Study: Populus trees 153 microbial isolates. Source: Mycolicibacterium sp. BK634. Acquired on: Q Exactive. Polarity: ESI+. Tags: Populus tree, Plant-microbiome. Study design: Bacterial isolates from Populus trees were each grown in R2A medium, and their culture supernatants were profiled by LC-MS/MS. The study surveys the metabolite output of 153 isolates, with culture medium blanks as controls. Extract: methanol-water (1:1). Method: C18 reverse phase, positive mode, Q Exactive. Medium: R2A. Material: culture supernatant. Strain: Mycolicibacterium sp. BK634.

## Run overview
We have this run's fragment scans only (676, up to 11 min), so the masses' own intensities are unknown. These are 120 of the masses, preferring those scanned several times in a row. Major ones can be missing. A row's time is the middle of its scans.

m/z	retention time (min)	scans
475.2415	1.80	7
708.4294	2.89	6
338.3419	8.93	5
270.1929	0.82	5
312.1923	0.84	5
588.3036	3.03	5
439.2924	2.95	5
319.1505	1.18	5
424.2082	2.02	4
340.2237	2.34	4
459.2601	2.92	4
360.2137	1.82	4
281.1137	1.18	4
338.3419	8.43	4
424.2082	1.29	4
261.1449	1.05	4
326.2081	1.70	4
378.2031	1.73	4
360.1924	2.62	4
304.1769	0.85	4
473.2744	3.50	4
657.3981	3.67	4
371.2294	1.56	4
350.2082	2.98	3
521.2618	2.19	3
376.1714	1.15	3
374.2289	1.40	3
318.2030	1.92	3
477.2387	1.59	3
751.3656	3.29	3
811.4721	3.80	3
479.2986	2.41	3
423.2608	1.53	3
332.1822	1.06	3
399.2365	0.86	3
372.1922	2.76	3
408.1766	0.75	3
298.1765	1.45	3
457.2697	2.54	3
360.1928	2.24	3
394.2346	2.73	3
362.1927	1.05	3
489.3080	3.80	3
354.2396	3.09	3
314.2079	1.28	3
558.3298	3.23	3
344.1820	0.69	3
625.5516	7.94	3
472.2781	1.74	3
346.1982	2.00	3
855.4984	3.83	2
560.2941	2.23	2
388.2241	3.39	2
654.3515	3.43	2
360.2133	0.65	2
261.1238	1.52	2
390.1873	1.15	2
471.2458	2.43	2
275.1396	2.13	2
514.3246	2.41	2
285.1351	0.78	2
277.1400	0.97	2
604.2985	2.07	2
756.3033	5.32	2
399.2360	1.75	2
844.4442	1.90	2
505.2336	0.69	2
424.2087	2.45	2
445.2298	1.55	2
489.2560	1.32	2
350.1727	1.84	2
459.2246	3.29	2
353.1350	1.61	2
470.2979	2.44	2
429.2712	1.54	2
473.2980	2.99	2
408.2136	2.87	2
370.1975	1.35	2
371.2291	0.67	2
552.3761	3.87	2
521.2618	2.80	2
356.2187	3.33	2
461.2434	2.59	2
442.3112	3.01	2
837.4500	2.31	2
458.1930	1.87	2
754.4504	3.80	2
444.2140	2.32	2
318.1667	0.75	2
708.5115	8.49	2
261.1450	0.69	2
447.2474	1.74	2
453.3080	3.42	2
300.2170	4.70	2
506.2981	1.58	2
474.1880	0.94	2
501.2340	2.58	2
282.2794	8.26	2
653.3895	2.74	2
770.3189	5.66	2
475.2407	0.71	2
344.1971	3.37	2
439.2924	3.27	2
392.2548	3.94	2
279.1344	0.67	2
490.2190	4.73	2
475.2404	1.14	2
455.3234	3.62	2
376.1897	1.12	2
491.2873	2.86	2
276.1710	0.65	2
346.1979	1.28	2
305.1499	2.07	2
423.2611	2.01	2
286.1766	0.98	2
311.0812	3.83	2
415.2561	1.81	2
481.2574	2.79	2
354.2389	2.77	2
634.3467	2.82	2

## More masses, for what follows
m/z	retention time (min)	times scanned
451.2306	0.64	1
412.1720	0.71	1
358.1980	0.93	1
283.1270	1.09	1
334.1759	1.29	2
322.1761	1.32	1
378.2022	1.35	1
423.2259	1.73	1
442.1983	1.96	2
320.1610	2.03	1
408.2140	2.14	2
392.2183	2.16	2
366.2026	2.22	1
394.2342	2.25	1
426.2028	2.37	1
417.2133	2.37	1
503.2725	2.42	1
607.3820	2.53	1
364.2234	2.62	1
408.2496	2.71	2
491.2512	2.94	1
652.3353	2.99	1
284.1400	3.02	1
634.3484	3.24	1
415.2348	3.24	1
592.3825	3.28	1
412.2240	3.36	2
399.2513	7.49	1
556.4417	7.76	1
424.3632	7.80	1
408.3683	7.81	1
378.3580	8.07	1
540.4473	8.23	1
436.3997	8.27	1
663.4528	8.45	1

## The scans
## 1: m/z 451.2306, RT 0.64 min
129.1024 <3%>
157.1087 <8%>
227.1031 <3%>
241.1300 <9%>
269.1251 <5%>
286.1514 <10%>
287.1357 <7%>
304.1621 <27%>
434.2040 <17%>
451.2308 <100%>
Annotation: Tentatively Arg-Glu-Phe, NC(N)=NCCCC(N)C(=O)NC(CCC(=O)O)C(=O)NC(Cc1ccccc1)C(=O)O or a related isomer (C20H30N6O6, [M+H]+). Confidence 0.52.
Ranked candidates for C20H30N6O6 [M+H]+: Arg-Glu-Phe, NC(N)=NCCCC(N)C(=O)NC(CCC(=O)O)C(=O)NC(Cc1ccccc1)C(=O)O 0.22 | something else 0.78
Peak formulas, by exact mass: 157.1087 C6H13N4O+ | 227.1031 C10H15N2O4+ | 241.1300 C10H17N4O3+ | 269.1251 C11H17N4O4+ | 286.1514 C11H20N5O4+ | 287.1357 C11H19N4O5+ | 304.1621 C11H22N5O5+ | 434.2040 C20H28N5O6+ (loss of NH3) | 451.2308 precursor

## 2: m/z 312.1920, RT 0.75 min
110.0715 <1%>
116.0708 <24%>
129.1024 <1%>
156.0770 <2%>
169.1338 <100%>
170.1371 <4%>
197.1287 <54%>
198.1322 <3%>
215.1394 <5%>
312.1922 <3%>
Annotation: Tentatively Pro-Val-Pro, CC(C)C(NC(=O)C1CCCN1)C(=O)N1CCCC1C(=O)O or a related isomer (C15H25N3O4, [M+H]+). Confidence 0.52. Likely class: Carboxylic acids and derivatives.
Ranked candidates for C15H25N3O4 [M+H]+: Pro-Val-Pro, CC(C)C(NC(=O)C1CCCN1)C(=O)N1CCCC1C(=O)O 0.42 | Val-pro-pro, CC(C)C(N)C(=O)N1CCCC1C(=O)N1CCCC1C(=O)O 0.11 | something else 0.47
Peak formulas, by exact mass: 116.0708 C5H10NO2+ | 169.1338 C9H17N2O+ | 197.1287 C10H17N2O2+ | 215.1394 C10H19N2O3+ (loss of C5H7NO) | 312.1922 precursor

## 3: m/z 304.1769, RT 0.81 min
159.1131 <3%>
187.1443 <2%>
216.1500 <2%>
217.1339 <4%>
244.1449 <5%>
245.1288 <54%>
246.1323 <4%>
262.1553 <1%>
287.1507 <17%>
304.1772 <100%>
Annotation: Likely N=C(N)NCCCC1NC(=O)C(Cc2ccccc2)NC1=O or a close isomer (C15H21N5O2, [M+H]+). Confidence 0.74. Likely class: Carboxylic acids and derivatives.
Peak formulas, by exact mass: 159.1131 C7H15N2O2+ | 187.1443 C9H19N2O2+ | 217.1339 C13H17N2O+ (loss of C2H5N3O) | 244.1449 C14H18N3O+ (loss of CH4N2O) | 245.1288 C14H17N2O2+ (loss of CH5N3) | 287.1507 C15H19N4O2+ (loss of NH3) | 304.1772 precursor

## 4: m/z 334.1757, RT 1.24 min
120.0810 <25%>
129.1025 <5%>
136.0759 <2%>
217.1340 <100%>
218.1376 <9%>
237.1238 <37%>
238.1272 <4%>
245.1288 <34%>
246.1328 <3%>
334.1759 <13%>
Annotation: Tentatively Pro-Phe-Ala, CC(NC(=O)C(Cc1ccccc1)NC(=O)C1CCCN1)C(=O)O or a related isomer (C17H23N3O4, [M+H]+). Confidence 0.52. Likely class: Polypeptides.
Ranked candidates for C17H23N3O4 [M+H]+: Pro-Phe-Ala, CC(NC(=O)C(Cc1ccccc1)NC(=O)C1CCCN1)C(=O)O 0.35 | something else 0.65
Peak formulas, by exact mass: 217.1340 C13H17N2O+ | 237.1238 C12H17N2O3+ (loss of C5H7NO) | 245.1288 C14H17N2O2+ (loss of C3H7NO2) | 334.1759 precursor

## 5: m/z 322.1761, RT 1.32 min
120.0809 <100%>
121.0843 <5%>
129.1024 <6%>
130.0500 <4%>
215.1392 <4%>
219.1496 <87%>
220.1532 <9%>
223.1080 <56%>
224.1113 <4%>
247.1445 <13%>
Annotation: Likely Val-Phe-Gly, CC(C)C(N)C(=O)NC(Cc1ccccc1)C(=O)NCC(=O)O or a close isomer (C16H23N3O4, [M+H]+). Confidence 0.79. Likely class: Polypeptides.
Peak formulas, by exact mass: 130.0500 C5H8NO3+ | 215.1392 C10H19N2O3+ | 219.1496 C13H19N2O+ | 223.1080 C11H15N2O3+ (loss of C5H9NO) | 247.1445 C14H19N2O2+ (loss of C2H5NO2)

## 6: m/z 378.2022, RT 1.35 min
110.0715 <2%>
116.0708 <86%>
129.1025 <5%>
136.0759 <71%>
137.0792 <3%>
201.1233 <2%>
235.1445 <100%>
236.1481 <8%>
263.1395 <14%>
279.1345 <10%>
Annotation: Tentatively Tyr-Val-Pro, CC(C)C(NC(=O)C(N)Cc1ccc(O)cc1)C(=O)N1CCCC1C(=O)O or a related isomer (C19H27N3O5, [M+H]+). Confidence 0.70. Likely class: Carboxylic acids and derivatives.
Peak formulas, by exact mass: 116.0708 C5H10NO2+ | 136.0759 C8H10NO+ | 235.1445 C13H19N2O2+ | 263.1395 C14H19N2O3+ | 279.1345 C14H19N2O4+ (loss of C5H9NO)

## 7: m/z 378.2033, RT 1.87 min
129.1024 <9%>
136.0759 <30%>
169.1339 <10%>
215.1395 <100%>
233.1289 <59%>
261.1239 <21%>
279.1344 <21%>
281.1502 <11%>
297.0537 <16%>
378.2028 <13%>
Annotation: Likely Tyr-Pro-Val, CC(C)C(NC(=O)C1CCCN1C(=O)C(N)Cc1ccc(O)cc1)C(=O)O or a close isomer (C19H27N3O5, [M+H]+). Confidence 0.71.
Peak formulas, by exact mass: 136.0759 C8H10NO+ | 169.1339 C9H17N2O+ | 215.1395 C10H19N2O3+ | 233.1289 C13H17N2O2+ | 261.1239 C14H17N2O3+ | 279.1344 C14H19N2O4+ (loss of C5H9NO) | 281.1502 C14H21N2O4+ (loss of C5H7NO) | 378.2028 precursor

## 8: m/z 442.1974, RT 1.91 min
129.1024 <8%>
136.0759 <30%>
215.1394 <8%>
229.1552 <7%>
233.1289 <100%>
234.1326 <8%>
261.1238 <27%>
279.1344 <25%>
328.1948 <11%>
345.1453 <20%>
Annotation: Tentatively Pro-Tyr-Tyr, O=C(O)C(Cc1ccc(O)cc1)NC(=O)C(Cc1ccc(O)cc1)NC(=O)C1CCCN1 or a related isomer (C23H27N3O6, [M+H]+). Confidence 0.52. Likely class: Polypeptides.
Ranked candidates for C23H27N3O6 [M+H]+: Pro-Tyr-Tyr, O=C(O)C(Cc1ccc(O)cc1)NC(=O)C(Cc1ccc(O)cc1)NC(=O)C1CCCN1 0.38 | something else 0.62
Peak formulas, by exact mass: 136.0759 C8H10NO+ | 215.1394 C10H19N2O3+ | 229.1552 C11H21N2O3+ | 233.1289 C13H17N2O2+ | 261.1238 C14H17N2O3+ | 279.1344 C14H19N2O4+ | 345.1453 C18H21N2O5+ (loss of C5H7NO)

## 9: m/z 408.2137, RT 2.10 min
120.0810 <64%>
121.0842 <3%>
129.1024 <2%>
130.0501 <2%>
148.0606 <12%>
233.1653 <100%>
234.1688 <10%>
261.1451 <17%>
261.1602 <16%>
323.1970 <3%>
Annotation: Tentatively Phe-Leu-Glu, CC(C)CC(NC(=O)C(N)Cc1ccccc1)C(=O)NC(CCC(=O)O)C(=O)O or a related isomer (C20H29N3O6, [M+H]+). Confidence 0.53. Likely class: Polypeptides.
Ranked candidates for C20H29N3O6 [M+H]+: Phe-Leu-Glu, CC(C)CC(NC(=O)C(N)Cc1ccccc1)C(=O)NC(CCC(=O)O)C(=O)O 0.16 | Phe-Ile-Glu, CCC(C)C(NC(=O)C(N)Cc1ccccc1)C(=O)NC(CCC(=O)O)C(=O)O 0.11 | Ile-Phe-Glu, CCC(C)C(N)C(=O)NC(Cc1ccccc1)C(=O)NC(CCC(=O)O)C(=O)O 0.03 | something else 0.70
Peak formulas, by exact mass: 148.0606 C5H10NO4+ | 233.1653 C14H21N2O+ | 261.1451 C11H21N2O5+ | 261.1602 C15H21N2O2+

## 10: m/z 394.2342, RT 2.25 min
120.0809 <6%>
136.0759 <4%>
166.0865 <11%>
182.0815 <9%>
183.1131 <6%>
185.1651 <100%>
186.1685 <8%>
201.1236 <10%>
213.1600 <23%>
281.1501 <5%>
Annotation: Tentatively Val-Leu-Tyr, CC(C)CC(NC(=O)C(N)C(C)C)C(=O)NC(Cc1ccc(O)cc1)C(=O)O or a related isomer (C20H31N3O5, [M+H]+). Confidence 0.52. Likely class: Polypeptides.
Peak formulas, by exact mass: 136.0759 C8H10NO+ | 166.0865 C9H12NO2+ | 182.0815 C9H12NO3+ | 183.1131 C9H15N2O2+ | 185.1651 C10H21N2O+ | 201.1236 C9H17N2O3+ | 213.1600 C11H21N2O2+ | 281.1501 C14H21N2O4+

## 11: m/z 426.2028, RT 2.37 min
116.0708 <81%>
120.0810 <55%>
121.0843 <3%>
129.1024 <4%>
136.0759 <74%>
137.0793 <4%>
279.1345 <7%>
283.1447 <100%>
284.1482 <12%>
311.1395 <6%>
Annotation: Likely Phe-Tyr-Pro, NC(Cc1ccccc1)C(=O)NC(Cc1ccc(O)cc1)C(=O)N1CCCC1C(=O)O or a close isomer (C23H27N3O5, [M+H]+). Confidence 0.74. Likely class: Carboxylic acids and derivatives.
Peak formulas, by exact mass: 116.0708 C5H10NO2+ | 136.0759 C8H10NO+ | 279.1345 C14H19N2O4+ | 283.1447 C17H19N2O2+ | 311.1395 C18H19N2O3+

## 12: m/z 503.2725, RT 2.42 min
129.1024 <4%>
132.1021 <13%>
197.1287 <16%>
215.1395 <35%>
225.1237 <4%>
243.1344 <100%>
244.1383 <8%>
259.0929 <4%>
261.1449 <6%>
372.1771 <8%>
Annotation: Tentatively CC(C)CC(N)C(=O)NC(CCC(=O)O)C(=O)NC(CCC(=O)O)C(=O)NC(CC(C)C)C(=O)O or a related isomer (C22H38N4O9, [M+H]+). Confidence 0.51. Likely class: Polypeptides.
Ranked candidates for C22H38N4O9 [M+H]+: CC(C)CC(N)C(=O)NC(CCC(=O)O)C(=O)NC(CCC(=O)O)C(=O)NC(CC(C)C)C(=O)O 0.16 | something else 0.84
Peak formulas, by exact mass: 132.1021 C6H14NO2+ | 197.1287 C10H17N2O2+ | 215.1395 C10H19N2O3+ | 225.1237 C11H17N2O3+ | 243.1344 C11H19N2O4+ | 259.0929 C10H15N2O6+ | 261.1449 C11H21N2O5+ | 372.1771 C16H26N3O7+

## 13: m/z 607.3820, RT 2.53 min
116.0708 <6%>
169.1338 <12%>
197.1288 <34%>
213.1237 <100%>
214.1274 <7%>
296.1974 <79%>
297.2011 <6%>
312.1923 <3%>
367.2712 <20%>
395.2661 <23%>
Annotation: Tentatively CC(C)C(NC(=O)C1CCCN1)C(=O)NC(C(=O)NC(C(=O)N1CCCC1C(=O)N1CCCC1C(=O)O)C(C)C)C(C)C or a related isomer (C30H50N6O7, [M+H]+). Confidence 0.65. Likely class: Polypeptides.
Peak formulas, by exact mass: 116.0708 C5H10NO2+ | 169.1338 C9H17N2O+ | 197.1288 C10H17N2O2+ | 213.1237 C10H17N2O3+ | 296.1974 C15H26N3O3+ | 367.2712 C19H35N4O3+ | 395.2661 C20H35N4O4+

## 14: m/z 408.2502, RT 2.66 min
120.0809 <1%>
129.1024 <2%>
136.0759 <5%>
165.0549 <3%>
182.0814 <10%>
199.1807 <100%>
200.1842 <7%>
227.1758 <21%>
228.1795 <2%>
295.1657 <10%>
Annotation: Tentatively Ile-Leu-Tyr, CCC(C)C(N)C(=O)NC(CC(C)C)C(=O)NC(Cc1ccc(O)cc1)C(=O)O or a related isomer (C21H33N3O5, [M+H]+). Confidence 0.52. Likely class: Polypeptides.
Peak formulas, by exact mass: 136.0759 C8H10NO+ | 182.0814 C9H12NO3+ | 199.1807 C11H23N2O+ | 227.1758 C12H23N2O2+ | 295.1657 C15H23N2O4+

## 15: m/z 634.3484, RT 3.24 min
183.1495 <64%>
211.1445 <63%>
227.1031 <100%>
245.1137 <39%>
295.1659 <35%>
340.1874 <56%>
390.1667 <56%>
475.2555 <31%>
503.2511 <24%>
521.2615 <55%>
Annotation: Tentatively CCC(C)C(NC(=O)C(Cc1ccc(O)cc1)NC(=O)C(CC(C)C)NC(=O)C1CCCN1C(=O)C(N)CCC(=O)O)C(=O)O or a related isomer (C31H47N5O9, [M+H]+). Confidence 0.51. Likely class: Polypeptides.
Peak formulas, by exact mass: 183.1495 C10H19N2O+ | 211.1445 C11H19N2O2+ | 227.1031 C10H15N2O4+ | 245.1137 C10H17N2O5+ | 295.1659 C15H23N2O4+ | 340.1874 C16H26N3O5+ | 390.1667 C19H24N3O6+ | 475.2555 C24H35N4O6+ | 503.2511 C25H35N4O7+ | 521.2615 C25H37N4O8+

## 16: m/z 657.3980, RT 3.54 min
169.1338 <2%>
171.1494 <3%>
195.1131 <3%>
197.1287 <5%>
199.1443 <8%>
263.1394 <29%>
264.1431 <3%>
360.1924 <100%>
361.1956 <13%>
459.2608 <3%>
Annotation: Likely CC(C)C(N)C(=O)NC(C(=O)NC(C(=O)N1CCCC1C(=O)N1CCCC1C(=O)NC(Cc1ccccc1)C(=O)O)C(C)C)C(C)C or a close isomer (C34H52N6O7, [M+H]+). Confidence 0.72. Likely class: Polypeptides.
Peak formulas, by exact mass: 197.1287 C10H17N2O2+ | 199.1443 C10H19N2O2+ | 263.1394 C14H19N2O3+ | 360.1924 C19H26N3O4+

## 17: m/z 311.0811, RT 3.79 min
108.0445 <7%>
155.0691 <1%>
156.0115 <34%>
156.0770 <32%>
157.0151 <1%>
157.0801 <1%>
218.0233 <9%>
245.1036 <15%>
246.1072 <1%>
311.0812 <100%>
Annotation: [M+H]+, C12H14N4O4S, COc1cc(NS(=O)(=O)c2ccc(N)cc2)nc(OC)n1, Sulfadimethoxine [level 2]. Class: Benzene and substituted derivatives.
Peak formulas, by exact mass: 108.0445 C6H6NO+ | 156.0115 C6H6NO2S+ (piece *S(=O)(=O)c1ccc(N)cc1) | 156.0770 C6H10N3O2+ (piece *Nc1cc(OC)nc(OC)n1) | 218.0233 C6H8N3O4S+ (piece *S(=O)(=O)Nc1cc(OC)nc(OC)n1) | 245.1036 C12H13N4O2+ (loss of H2O2S) | 311.0812 precursor

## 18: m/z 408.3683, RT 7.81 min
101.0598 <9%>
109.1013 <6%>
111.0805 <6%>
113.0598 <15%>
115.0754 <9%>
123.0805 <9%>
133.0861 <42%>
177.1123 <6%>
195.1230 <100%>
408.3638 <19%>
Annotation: Tentatively 2-[2-[2-(2-tetradecoxyethoxy)ethoxy]ethoxy]ethanol, CCCCCCCCCCCCCCOCCOCCOCCOCCO or a related isomer (C22H46O5, [M+NH4]+). Confidence 0.68.
Peak formulas, by exact mass: 101.0598 C5H9O2+ | 109.1013 C8H13+ | 111.0805 C7H11O+ | 113.0598 C6H9O2+ | 115.0754 C6H11O2+ | 123.0805 C8H11O+ | 195.1230 C8H19O5+

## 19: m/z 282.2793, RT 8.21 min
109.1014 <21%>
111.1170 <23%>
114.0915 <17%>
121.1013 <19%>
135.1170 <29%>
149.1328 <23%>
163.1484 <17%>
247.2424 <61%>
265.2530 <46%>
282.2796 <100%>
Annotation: A weak lead: FA 18:1 amide, C18H35NO, [M+H]+. Confidence 0.52.
Peak formulas, by exact mass: 109.1014 C8H13+ | 111.1170 C8H15+ | 114.0915 C6H12NO+ | 121.1013 C9H13+ | 135.1170 C10H15+ | 149.1328 C11H17+ | 247.2424 C18H31+ (loss of H2O + NH3) | 265.2530 C18H33O+ (loss of NH3) | 282.2796 precursor

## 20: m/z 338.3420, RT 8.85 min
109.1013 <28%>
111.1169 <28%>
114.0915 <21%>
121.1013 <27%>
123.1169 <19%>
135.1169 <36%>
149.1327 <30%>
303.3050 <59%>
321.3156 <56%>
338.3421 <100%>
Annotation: [M+H]+ of FA 22:1 amide, C22H43NO; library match, given at the level the spectrum supports. (fatty acid amide).
Peak formulas, by exact mass: 109.1013 C8H13+ | 111.1169 C8H15+ | 114.0915 C6H12NO+ | 121.1013 C9H13+ | 123.1169 C9H15+ | 135.1169 C10H15+ | 149.1327 C11H17+ | 303.3050 C22H39+ (loss of H2O + NH3) | 321.3156 C22H41O+ (loss of NH3) | 338.3421 precursor

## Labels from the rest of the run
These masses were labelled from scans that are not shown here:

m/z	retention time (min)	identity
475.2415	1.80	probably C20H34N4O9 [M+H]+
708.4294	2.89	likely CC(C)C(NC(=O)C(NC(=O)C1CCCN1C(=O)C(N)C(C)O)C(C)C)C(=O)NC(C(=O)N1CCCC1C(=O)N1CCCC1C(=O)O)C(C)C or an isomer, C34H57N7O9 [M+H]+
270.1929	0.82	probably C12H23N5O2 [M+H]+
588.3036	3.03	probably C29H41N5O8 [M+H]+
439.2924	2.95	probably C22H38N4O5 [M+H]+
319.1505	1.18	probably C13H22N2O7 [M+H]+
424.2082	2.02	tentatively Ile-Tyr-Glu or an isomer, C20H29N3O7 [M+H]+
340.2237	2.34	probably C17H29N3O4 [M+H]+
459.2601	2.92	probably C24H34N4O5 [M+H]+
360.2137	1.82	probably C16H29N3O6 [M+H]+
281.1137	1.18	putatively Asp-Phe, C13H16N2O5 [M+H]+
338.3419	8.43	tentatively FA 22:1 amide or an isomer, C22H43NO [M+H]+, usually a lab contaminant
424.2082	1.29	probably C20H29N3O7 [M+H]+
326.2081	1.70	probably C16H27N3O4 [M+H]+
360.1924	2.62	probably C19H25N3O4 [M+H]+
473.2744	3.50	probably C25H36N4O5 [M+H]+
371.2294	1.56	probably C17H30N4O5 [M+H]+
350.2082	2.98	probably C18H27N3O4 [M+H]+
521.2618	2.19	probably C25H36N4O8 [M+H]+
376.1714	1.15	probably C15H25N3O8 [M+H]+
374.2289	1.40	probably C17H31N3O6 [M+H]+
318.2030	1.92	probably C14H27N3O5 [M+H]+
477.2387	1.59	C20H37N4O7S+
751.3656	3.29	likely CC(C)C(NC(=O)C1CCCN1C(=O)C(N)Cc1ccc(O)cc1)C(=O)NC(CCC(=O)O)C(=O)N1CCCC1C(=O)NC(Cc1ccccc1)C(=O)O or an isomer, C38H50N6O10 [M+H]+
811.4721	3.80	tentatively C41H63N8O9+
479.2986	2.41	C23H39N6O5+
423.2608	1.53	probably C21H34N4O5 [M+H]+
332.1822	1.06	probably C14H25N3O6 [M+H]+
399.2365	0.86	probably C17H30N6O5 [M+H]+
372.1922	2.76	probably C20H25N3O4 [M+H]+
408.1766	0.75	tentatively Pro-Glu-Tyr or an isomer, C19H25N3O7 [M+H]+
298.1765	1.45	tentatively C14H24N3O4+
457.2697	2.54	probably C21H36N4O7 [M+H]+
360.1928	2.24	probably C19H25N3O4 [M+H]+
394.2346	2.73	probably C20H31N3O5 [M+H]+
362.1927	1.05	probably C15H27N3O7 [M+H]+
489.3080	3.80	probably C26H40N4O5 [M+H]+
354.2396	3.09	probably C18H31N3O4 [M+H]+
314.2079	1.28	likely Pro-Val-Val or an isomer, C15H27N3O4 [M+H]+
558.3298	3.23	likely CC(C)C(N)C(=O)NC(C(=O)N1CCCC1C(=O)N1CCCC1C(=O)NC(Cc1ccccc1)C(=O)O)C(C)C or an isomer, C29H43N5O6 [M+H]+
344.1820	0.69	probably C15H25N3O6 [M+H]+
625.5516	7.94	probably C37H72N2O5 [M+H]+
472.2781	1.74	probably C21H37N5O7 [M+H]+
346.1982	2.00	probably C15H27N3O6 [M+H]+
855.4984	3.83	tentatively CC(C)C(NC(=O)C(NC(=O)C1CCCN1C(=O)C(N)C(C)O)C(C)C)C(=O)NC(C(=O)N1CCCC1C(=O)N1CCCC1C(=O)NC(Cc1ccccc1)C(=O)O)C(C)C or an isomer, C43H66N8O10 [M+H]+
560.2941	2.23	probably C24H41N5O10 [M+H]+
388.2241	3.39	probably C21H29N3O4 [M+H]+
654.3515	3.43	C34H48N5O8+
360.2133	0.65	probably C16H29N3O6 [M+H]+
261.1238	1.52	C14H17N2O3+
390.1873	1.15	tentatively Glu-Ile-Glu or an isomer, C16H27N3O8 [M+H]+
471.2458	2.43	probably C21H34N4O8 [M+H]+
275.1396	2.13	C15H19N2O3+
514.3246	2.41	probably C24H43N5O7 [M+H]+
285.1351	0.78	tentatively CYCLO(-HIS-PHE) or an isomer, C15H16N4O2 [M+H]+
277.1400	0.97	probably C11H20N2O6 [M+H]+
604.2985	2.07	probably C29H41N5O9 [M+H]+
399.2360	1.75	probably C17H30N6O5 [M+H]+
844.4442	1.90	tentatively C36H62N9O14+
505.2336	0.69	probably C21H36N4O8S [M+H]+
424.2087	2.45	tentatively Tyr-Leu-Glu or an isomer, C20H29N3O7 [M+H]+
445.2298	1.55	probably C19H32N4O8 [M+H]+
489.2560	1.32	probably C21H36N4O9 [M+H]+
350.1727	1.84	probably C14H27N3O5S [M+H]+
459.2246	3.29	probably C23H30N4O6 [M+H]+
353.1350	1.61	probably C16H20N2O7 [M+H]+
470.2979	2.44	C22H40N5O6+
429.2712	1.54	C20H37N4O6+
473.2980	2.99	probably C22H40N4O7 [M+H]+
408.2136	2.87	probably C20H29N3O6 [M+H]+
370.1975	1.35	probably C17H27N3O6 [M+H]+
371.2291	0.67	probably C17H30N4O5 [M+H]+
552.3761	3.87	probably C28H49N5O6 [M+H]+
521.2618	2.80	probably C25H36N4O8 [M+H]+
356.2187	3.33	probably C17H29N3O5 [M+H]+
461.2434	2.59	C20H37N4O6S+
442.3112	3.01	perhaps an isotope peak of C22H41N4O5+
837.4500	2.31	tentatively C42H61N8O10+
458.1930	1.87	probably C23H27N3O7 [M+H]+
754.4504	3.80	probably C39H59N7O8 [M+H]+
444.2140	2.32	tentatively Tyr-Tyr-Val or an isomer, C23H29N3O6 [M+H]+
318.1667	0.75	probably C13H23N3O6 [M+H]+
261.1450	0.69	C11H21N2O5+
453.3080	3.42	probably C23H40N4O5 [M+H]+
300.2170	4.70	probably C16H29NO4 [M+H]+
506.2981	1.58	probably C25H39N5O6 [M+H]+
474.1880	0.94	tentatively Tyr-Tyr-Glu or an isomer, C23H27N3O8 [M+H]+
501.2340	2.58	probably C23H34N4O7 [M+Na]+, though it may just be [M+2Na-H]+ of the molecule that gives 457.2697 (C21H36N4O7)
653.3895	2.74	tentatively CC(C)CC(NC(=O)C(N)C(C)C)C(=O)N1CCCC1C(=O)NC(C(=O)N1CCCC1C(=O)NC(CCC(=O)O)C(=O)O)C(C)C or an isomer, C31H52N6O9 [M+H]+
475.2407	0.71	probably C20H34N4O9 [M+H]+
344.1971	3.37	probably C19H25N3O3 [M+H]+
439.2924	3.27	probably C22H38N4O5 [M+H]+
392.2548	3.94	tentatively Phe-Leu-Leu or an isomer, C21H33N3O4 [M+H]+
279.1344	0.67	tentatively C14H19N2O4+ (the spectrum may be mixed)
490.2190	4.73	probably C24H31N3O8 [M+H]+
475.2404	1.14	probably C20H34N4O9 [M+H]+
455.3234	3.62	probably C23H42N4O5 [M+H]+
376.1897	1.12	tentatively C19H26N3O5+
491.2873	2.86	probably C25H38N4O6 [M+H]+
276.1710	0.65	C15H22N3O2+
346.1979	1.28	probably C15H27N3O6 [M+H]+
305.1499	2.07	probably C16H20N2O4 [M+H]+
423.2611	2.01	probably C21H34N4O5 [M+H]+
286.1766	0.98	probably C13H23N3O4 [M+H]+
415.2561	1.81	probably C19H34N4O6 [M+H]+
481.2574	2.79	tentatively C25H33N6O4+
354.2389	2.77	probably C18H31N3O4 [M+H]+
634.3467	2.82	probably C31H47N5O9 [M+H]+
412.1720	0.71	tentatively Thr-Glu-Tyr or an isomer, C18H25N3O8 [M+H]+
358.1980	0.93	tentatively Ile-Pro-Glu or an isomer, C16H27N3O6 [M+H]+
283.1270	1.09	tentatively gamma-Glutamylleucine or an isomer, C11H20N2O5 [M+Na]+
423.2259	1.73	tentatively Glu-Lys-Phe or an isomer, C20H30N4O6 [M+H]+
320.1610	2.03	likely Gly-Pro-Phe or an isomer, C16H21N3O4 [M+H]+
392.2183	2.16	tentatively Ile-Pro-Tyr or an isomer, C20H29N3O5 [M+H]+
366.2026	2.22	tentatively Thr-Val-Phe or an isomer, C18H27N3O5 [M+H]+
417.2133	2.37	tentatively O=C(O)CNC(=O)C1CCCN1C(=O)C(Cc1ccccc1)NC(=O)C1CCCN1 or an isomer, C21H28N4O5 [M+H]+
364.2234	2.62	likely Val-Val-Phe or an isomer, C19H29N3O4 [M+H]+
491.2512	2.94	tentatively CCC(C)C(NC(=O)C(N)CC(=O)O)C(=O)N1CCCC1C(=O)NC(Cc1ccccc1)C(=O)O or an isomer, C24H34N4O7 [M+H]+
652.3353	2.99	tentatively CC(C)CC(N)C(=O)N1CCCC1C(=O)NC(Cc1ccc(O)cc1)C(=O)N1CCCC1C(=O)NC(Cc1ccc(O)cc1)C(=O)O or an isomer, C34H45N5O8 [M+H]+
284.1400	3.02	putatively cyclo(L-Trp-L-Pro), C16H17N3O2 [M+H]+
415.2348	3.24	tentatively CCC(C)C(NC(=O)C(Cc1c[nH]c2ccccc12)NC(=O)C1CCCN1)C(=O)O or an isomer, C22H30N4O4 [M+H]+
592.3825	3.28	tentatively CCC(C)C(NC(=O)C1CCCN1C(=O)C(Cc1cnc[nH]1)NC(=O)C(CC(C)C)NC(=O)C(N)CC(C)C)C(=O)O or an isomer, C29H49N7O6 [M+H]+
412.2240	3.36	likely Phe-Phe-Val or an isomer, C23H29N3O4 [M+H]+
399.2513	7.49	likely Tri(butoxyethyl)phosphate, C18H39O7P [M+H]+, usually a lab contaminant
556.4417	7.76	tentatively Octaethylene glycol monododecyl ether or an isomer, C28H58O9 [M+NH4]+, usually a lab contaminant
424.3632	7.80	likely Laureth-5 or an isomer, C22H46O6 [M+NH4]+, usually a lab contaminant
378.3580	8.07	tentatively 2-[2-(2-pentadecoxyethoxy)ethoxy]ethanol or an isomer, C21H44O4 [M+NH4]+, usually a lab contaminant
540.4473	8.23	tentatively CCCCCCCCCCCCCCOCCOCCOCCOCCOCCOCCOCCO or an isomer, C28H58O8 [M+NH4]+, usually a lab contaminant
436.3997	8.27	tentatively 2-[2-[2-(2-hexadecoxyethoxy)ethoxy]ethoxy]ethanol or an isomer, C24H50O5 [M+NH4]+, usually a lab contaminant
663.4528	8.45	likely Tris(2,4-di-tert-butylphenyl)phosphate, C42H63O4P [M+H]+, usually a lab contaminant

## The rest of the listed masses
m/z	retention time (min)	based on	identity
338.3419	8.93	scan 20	putatively FA 22:1 amide, C22H43NO [M+H]+, usually a lab contaminant
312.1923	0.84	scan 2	tentatively Pro-Val-Pro or an isomer, C15H25N3O4 [M+H]+
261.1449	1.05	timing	probably [M+H]+ of the molecule that gives 283.1270 (tentatively gamma-Glutamylleucine or an isomer)
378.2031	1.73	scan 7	likely Tyr-Pro-Val or an isomer, C19H27N3O5 [M+H]+
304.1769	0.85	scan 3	likely N=C(N)NCCCC1NC(=O)C(Cc2ccccc2)NC1=O or an isomer, C15H21N5O2 [M+H]+
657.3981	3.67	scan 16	likely CC(C)C(N)C(=O)NC(C(=O)NC(C(=O)N1CCCC1C(=O)N1CCCC1C(=O)NC(Cc1ccccc1)C(=O)O)C(C)C)C(C)C or an isomer, C34H52N6O7 [M+H]+
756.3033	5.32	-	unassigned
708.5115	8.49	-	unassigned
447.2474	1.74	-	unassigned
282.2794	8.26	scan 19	tentatively FA 18:1 amide, C18H35NO [M+H]+, usually a lab contaminant
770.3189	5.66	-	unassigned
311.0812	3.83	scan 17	putatively Sulfadimethoxine, C12H14N4O4S [M+H]+, often an added standard
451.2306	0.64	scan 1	tentatively Arg-Glu-Phe or an isomer, C20H30N6O6 [M+H]+
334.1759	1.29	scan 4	tentatively Pro-Phe-Ala or an isomer, C17H23N3O4 [M+H]+
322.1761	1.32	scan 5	likely Val-Phe-Gly or an isomer, C16H23N3O4 [M+H]+
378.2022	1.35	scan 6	tentatively Tyr-Val-Pro or an isomer, C19H27N3O5 [M+H]+
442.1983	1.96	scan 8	tentatively Pro-Tyr-Tyr or an isomer, C23H27N3O6 [M+H]+
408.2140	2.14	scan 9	tentatively Phe-Leu-Glu or an isomer, C20H29N3O6 [M+H]+
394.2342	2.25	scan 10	tentatively Val-Leu-Tyr or an isomer, C20H31N3O5 [M+H]+
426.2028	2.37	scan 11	likely Phe-Tyr-Pro or an isomer, C23H27N3O5 [M+H]+
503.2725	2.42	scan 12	tentatively CC(C)CC(N)C(=O)NC(CCC(=O)O)C(=O)NC(CCC(=O)O)C(=O)NC(CC(C)C)C(=O)O or an isomer, C22H38N4O9 [M+H]+
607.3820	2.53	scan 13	tentatively CC(C)C(NC(=O)C1CCCN1)C(=O)NC(C(=O)NC(C(=O)N1CCCC1C(=O)N1CCCC1C(=O)O)C(C)C)C(C)C or an isomer, C30H50N6O7 [M+H]+
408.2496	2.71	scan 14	tentatively Ile-Leu-Tyr or an isomer, C21H33N3O5 [M+H]+
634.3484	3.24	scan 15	tentatively CCC(C)C(NC(=O)C(Cc1ccc(O)cc1)NC(=O)C(CC(C)C)NC(=O)C1CCCN1C(=O)C(N)CCC(=O)O)C(=O)O or an isomer, C31H47N5O9 [M+H]+
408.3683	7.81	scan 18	tentatively 2-[2-[2-(2-tetradecoxyethoxy)ethoxy]ethoxy]ethanol or an isomer, C22H46O5 [M+NH4]+, usually a lab contaminant

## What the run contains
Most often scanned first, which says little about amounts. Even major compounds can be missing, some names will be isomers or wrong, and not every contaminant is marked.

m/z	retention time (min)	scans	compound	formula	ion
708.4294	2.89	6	likely CC(C)C(NC(=O)C(NC(=O)C1CCCN1C(=O)C(N)C(C)O)C(C)C)C(=O)NC(C(=O)N1CCCC1C(=O)N1CCCC1C(=O)O)C(C)C or an isomer	C34H57N7O9	[M+H]+
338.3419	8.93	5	putatively FA 22:1 amide, usually a lab contaminant	C22H43NO	[M+H]+
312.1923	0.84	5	tentatively Pro-Val-Pro or an isomer	C15H25N3O4	[M+H]+
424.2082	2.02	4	tentatively Ile-Tyr-Glu or an isomer	C20H29N3O7	[M+H]+
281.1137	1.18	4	putatively Asp-Phe	C13H16N2O5	[M+H]+
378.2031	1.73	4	likely Tyr-Pro-Val or an isomer	C19H27N3O5	[M+H]+
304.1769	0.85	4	likely N=C(N)NCCCC1NC(=O)C(Cc2ccccc2)NC1=O or an isomer	C15H21N5O2	[M+H]+
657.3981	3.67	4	likely CC(C)C(N)C(=O)NC(C(=O)NC(C(=O)N1CCCC1C(=O)N1CCCC1C(=O)NC(Cc1ccccc1)C(=O)O)C(C)C)C(C)C or an isomer	C34H52N6O7	[M+H]+
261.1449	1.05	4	tentatively gamma-Glutamylleucine or an isomer	C11H20N2O5	probably [M+H]+
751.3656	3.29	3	likely CC(C)C(NC(=O)C1CCCN1C(=O)C(N)Cc1ccc(O)cc1)C(=O)NC(CCC(=O)O)C(=O)N1CCCC1C(=O)NC(Cc1ccccc1)C(=O)O or an isomer	C38H50N6O10	[M+H]+
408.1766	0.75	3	tentatively Pro-Glu-Tyr or an isomer	C19H25N3O7	[M+H]+
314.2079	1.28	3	likely Pro-Val-Val or an isomer	C15H27N3O4	[M+H]+
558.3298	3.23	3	likely CC(C)C(N)C(=O)NC(C(=O)N1CCCC1C(=O)N1CCCC1C(=O)NC(Cc1ccccc1)C(=O)O)C(C)C or an isomer	C29H43N5O6	[M+H]+
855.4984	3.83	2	tentatively CC(C)C(NC(=O)C(NC(=O)C1CCCN1C(=O)C(N)C(C)O)C(C)C)C(=O)NC(C(=O)N1CCCC1C(=O)N1CCCC1C(=O)NC(Cc1ccccc1)C(=O)O)C(C)C or an isomer	C43H66N8O10	[M+H]+
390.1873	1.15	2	tentatively Glu-Ile-Glu or an isomer	C16H27N3O8	[M+H]+
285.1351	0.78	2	tentatively CYCLO(-HIS-PHE) or an isomer	C15H16N4O2	[M+H]+
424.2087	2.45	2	tentatively Tyr-Leu-Glu or an isomer	C20H29N3O7	[M+H]+
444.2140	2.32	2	tentatively Tyr-Tyr-Val or an isomer	C23H29N3O6	[M+H]+
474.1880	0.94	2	tentatively Tyr-Tyr-Glu or an isomer	C23H27N3O8	[M+H]+
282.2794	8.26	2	tentatively FA 18:1 amide, usually a lab contaminant	C18H35NO	[M+H]+
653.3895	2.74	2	tentatively CC(C)CC(NC(=O)C(N)C(C)C)C(=O)N1CCCC1C(=O)NC(C(=O)N1CCCC1C(=O)NC(CCC(=O)O)C(=O)O)C(C)C or an isomer	C31H52N6O9	[M+H]+
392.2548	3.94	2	tentatively Phe-Leu-Leu or an isomer	C21H33N3O4	[M+H]+
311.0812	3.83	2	putatively Sulfadimethoxine, often an added standard	C12H14N4O4S	[M+H]+
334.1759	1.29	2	tentatively Pro-Phe-Ala or an isomer	C17H23N3O4	[M+H]+
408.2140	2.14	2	tentatively Phe-Leu-Glu or an isomer	C20H29N3O6	[M+H]+
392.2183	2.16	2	tentatively Ile-Pro-Tyr or an isomer	C20H29N3O5	[M+H]+
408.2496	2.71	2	tentatively Ile-Leu-Tyr or an isomer	C21H33N3O5	[M+H]+
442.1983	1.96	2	tentatively Pro-Tyr-Tyr or an isomer	C23H27N3O6	[M+H]+
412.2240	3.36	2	likely Phe-Phe-Val or an isomer	C23H29N3O4	[M+H]+
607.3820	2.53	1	tentatively CC(C)C(NC(=O)C1CCCN1)C(=O)NC(C(=O)NC(C(=O)N1CCCC1C(=O)N1CCCC1C(=O)O)C(C)C)C(C)C or an isomer	C30H50N6O7	[M+H]+
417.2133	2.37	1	tentatively O=C(O)CNC(=O)C1CCCN1C(=O)C(Cc1ccccc1)NC(=O)C1CCCN1 or an isomer	C21H28N4O5	[M+H]+
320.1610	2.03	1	likely Gly-Pro-Phe or an isomer	C16H21N3O4	[M+H]+
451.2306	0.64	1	tentatively Arg-Glu-Phe or an isomer	C20H30N6O6	[M+H]+
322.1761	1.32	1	likely Val-Phe-Gly or an isomer	C16H23N3O4	[M+H]+
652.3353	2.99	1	tentatively CC(C)CC(N)C(=O)N1CCCC1C(=O)NC(Cc1ccc(O)cc1)C(=O)N1CCCC1C(=O)NC(Cc1ccc(O)cc1)C(=O)O or an isomer	C34H45N5O8	[M+H]+
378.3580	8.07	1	tentatively 2-[2-(2-pentadecoxyethoxy)ethoxy]ethanol or an isomer, usually a lab contaminant	C21H44O4	[M+NH4]+
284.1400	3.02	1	putatively cyclo(L-Trp-L-Pro)	C16H17N3O2	[M+H]+
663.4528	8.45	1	likely Tris(2,4-di-tert-butylphenyl)phosphate, usually a lab contaminant	C42H63O4P	[M+H]+
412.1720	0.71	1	tentatively Thr-Glu-Tyr or an isomer	C18H25N3O8	[M+H]+
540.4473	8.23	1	tentatively CCCCCCCCCCCCCCOCCOCCOCCOCCOCCOCCOCCO or an isomer, usually a lab contaminant	C28H58O8	[M+NH4]+
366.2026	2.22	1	tentatively Thr-Val-Phe or an isomer	C18H27N3O5	[M+H]+
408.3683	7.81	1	tentatively 2-[2-[2-(2-tetradecoxyethoxy)ethoxy]ethoxy]ethanol or an isomer, usually a lab contaminant	C22H46O5	[M+NH4]+
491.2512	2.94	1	tentatively CCC(C)C(NC(=O)C(N)CC(=O)O)C(=O)N1CCCC1C(=O)NC(Cc1ccccc1)C(=O)O or an isomer	C24H34N4O7	[M+H]+
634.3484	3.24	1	tentatively CCC(C)C(NC(=O)C(Cc1ccc(O)cc1)NC(=O)C(CC(C)C)NC(=O)C1CCCN1C(=O)C(N)CCC(=O)O)C(=O)O or an isomer	C31H47N5O9	[M+H]+
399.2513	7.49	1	likely Tri(butoxyethyl)phosphate, usually a lab contaminant	C18H39O7P	[M+H]+
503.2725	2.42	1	tentatively CC(C)CC(N)C(=O)NC(CCC(=O)O)C(=O)NC(CCC(=O)O)C(=O)NC(CC(C)C)C(=O)O or an isomer	C22H38N4O9	[M+H]+
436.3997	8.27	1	tentatively 2-[2-[2-(2-hexadecoxyethoxy)ethoxy]ethoxy]ethanol or an isomer, usually a lab contaminant	C24H50O5	[M+NH4]+
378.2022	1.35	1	tentatively Tyr-Val-Pro or an isomer	C19H27N3O5	[M+H]+
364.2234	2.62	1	likely Val-Val-Phe or an isomer	C19H29N3O4	[M+H]+
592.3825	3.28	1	tentatively CCC(C)C(NC(=O)C1CCCN1C(=O)C(Cc1cnc[nH]1)NC(=O)C(CC(C)C)NC(=O)C(N)CC(C)C)C(=O)O or an isomer	C29H49N7O6	[M+H]+
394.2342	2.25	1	tentatively Val-Leu-Tyr or an isomer	C20H31N3O5	[M+H]+
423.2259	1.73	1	tentatively Glu-Lys-Phe or an isomer	C20H30N4O6	[M+H]+
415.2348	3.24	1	tentatively CCC(C)C(NC(=O)C(Cc1c[nH]c2ccccc12)NC(=O)C1CCCN1)C(=O)O or an isomer	C22H30N4O4	[M+H]+
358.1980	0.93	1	tentatively Ile-Pro-Glu or an isomer	C16H27N3O6	[M+H]+
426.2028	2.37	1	likely Phe-Tyr-Pro or an isomer	C23H27N3O5	[M+H]+
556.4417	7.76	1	tentatively Octaethylene glycol monododecyl ether or an isomer, usually a lab contaminant	C28H58O9	[M+NH4]+
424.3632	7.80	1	likely Laureth-5 or an isomer, usually a lab contaminant	C22H46O6	[M+NH4]+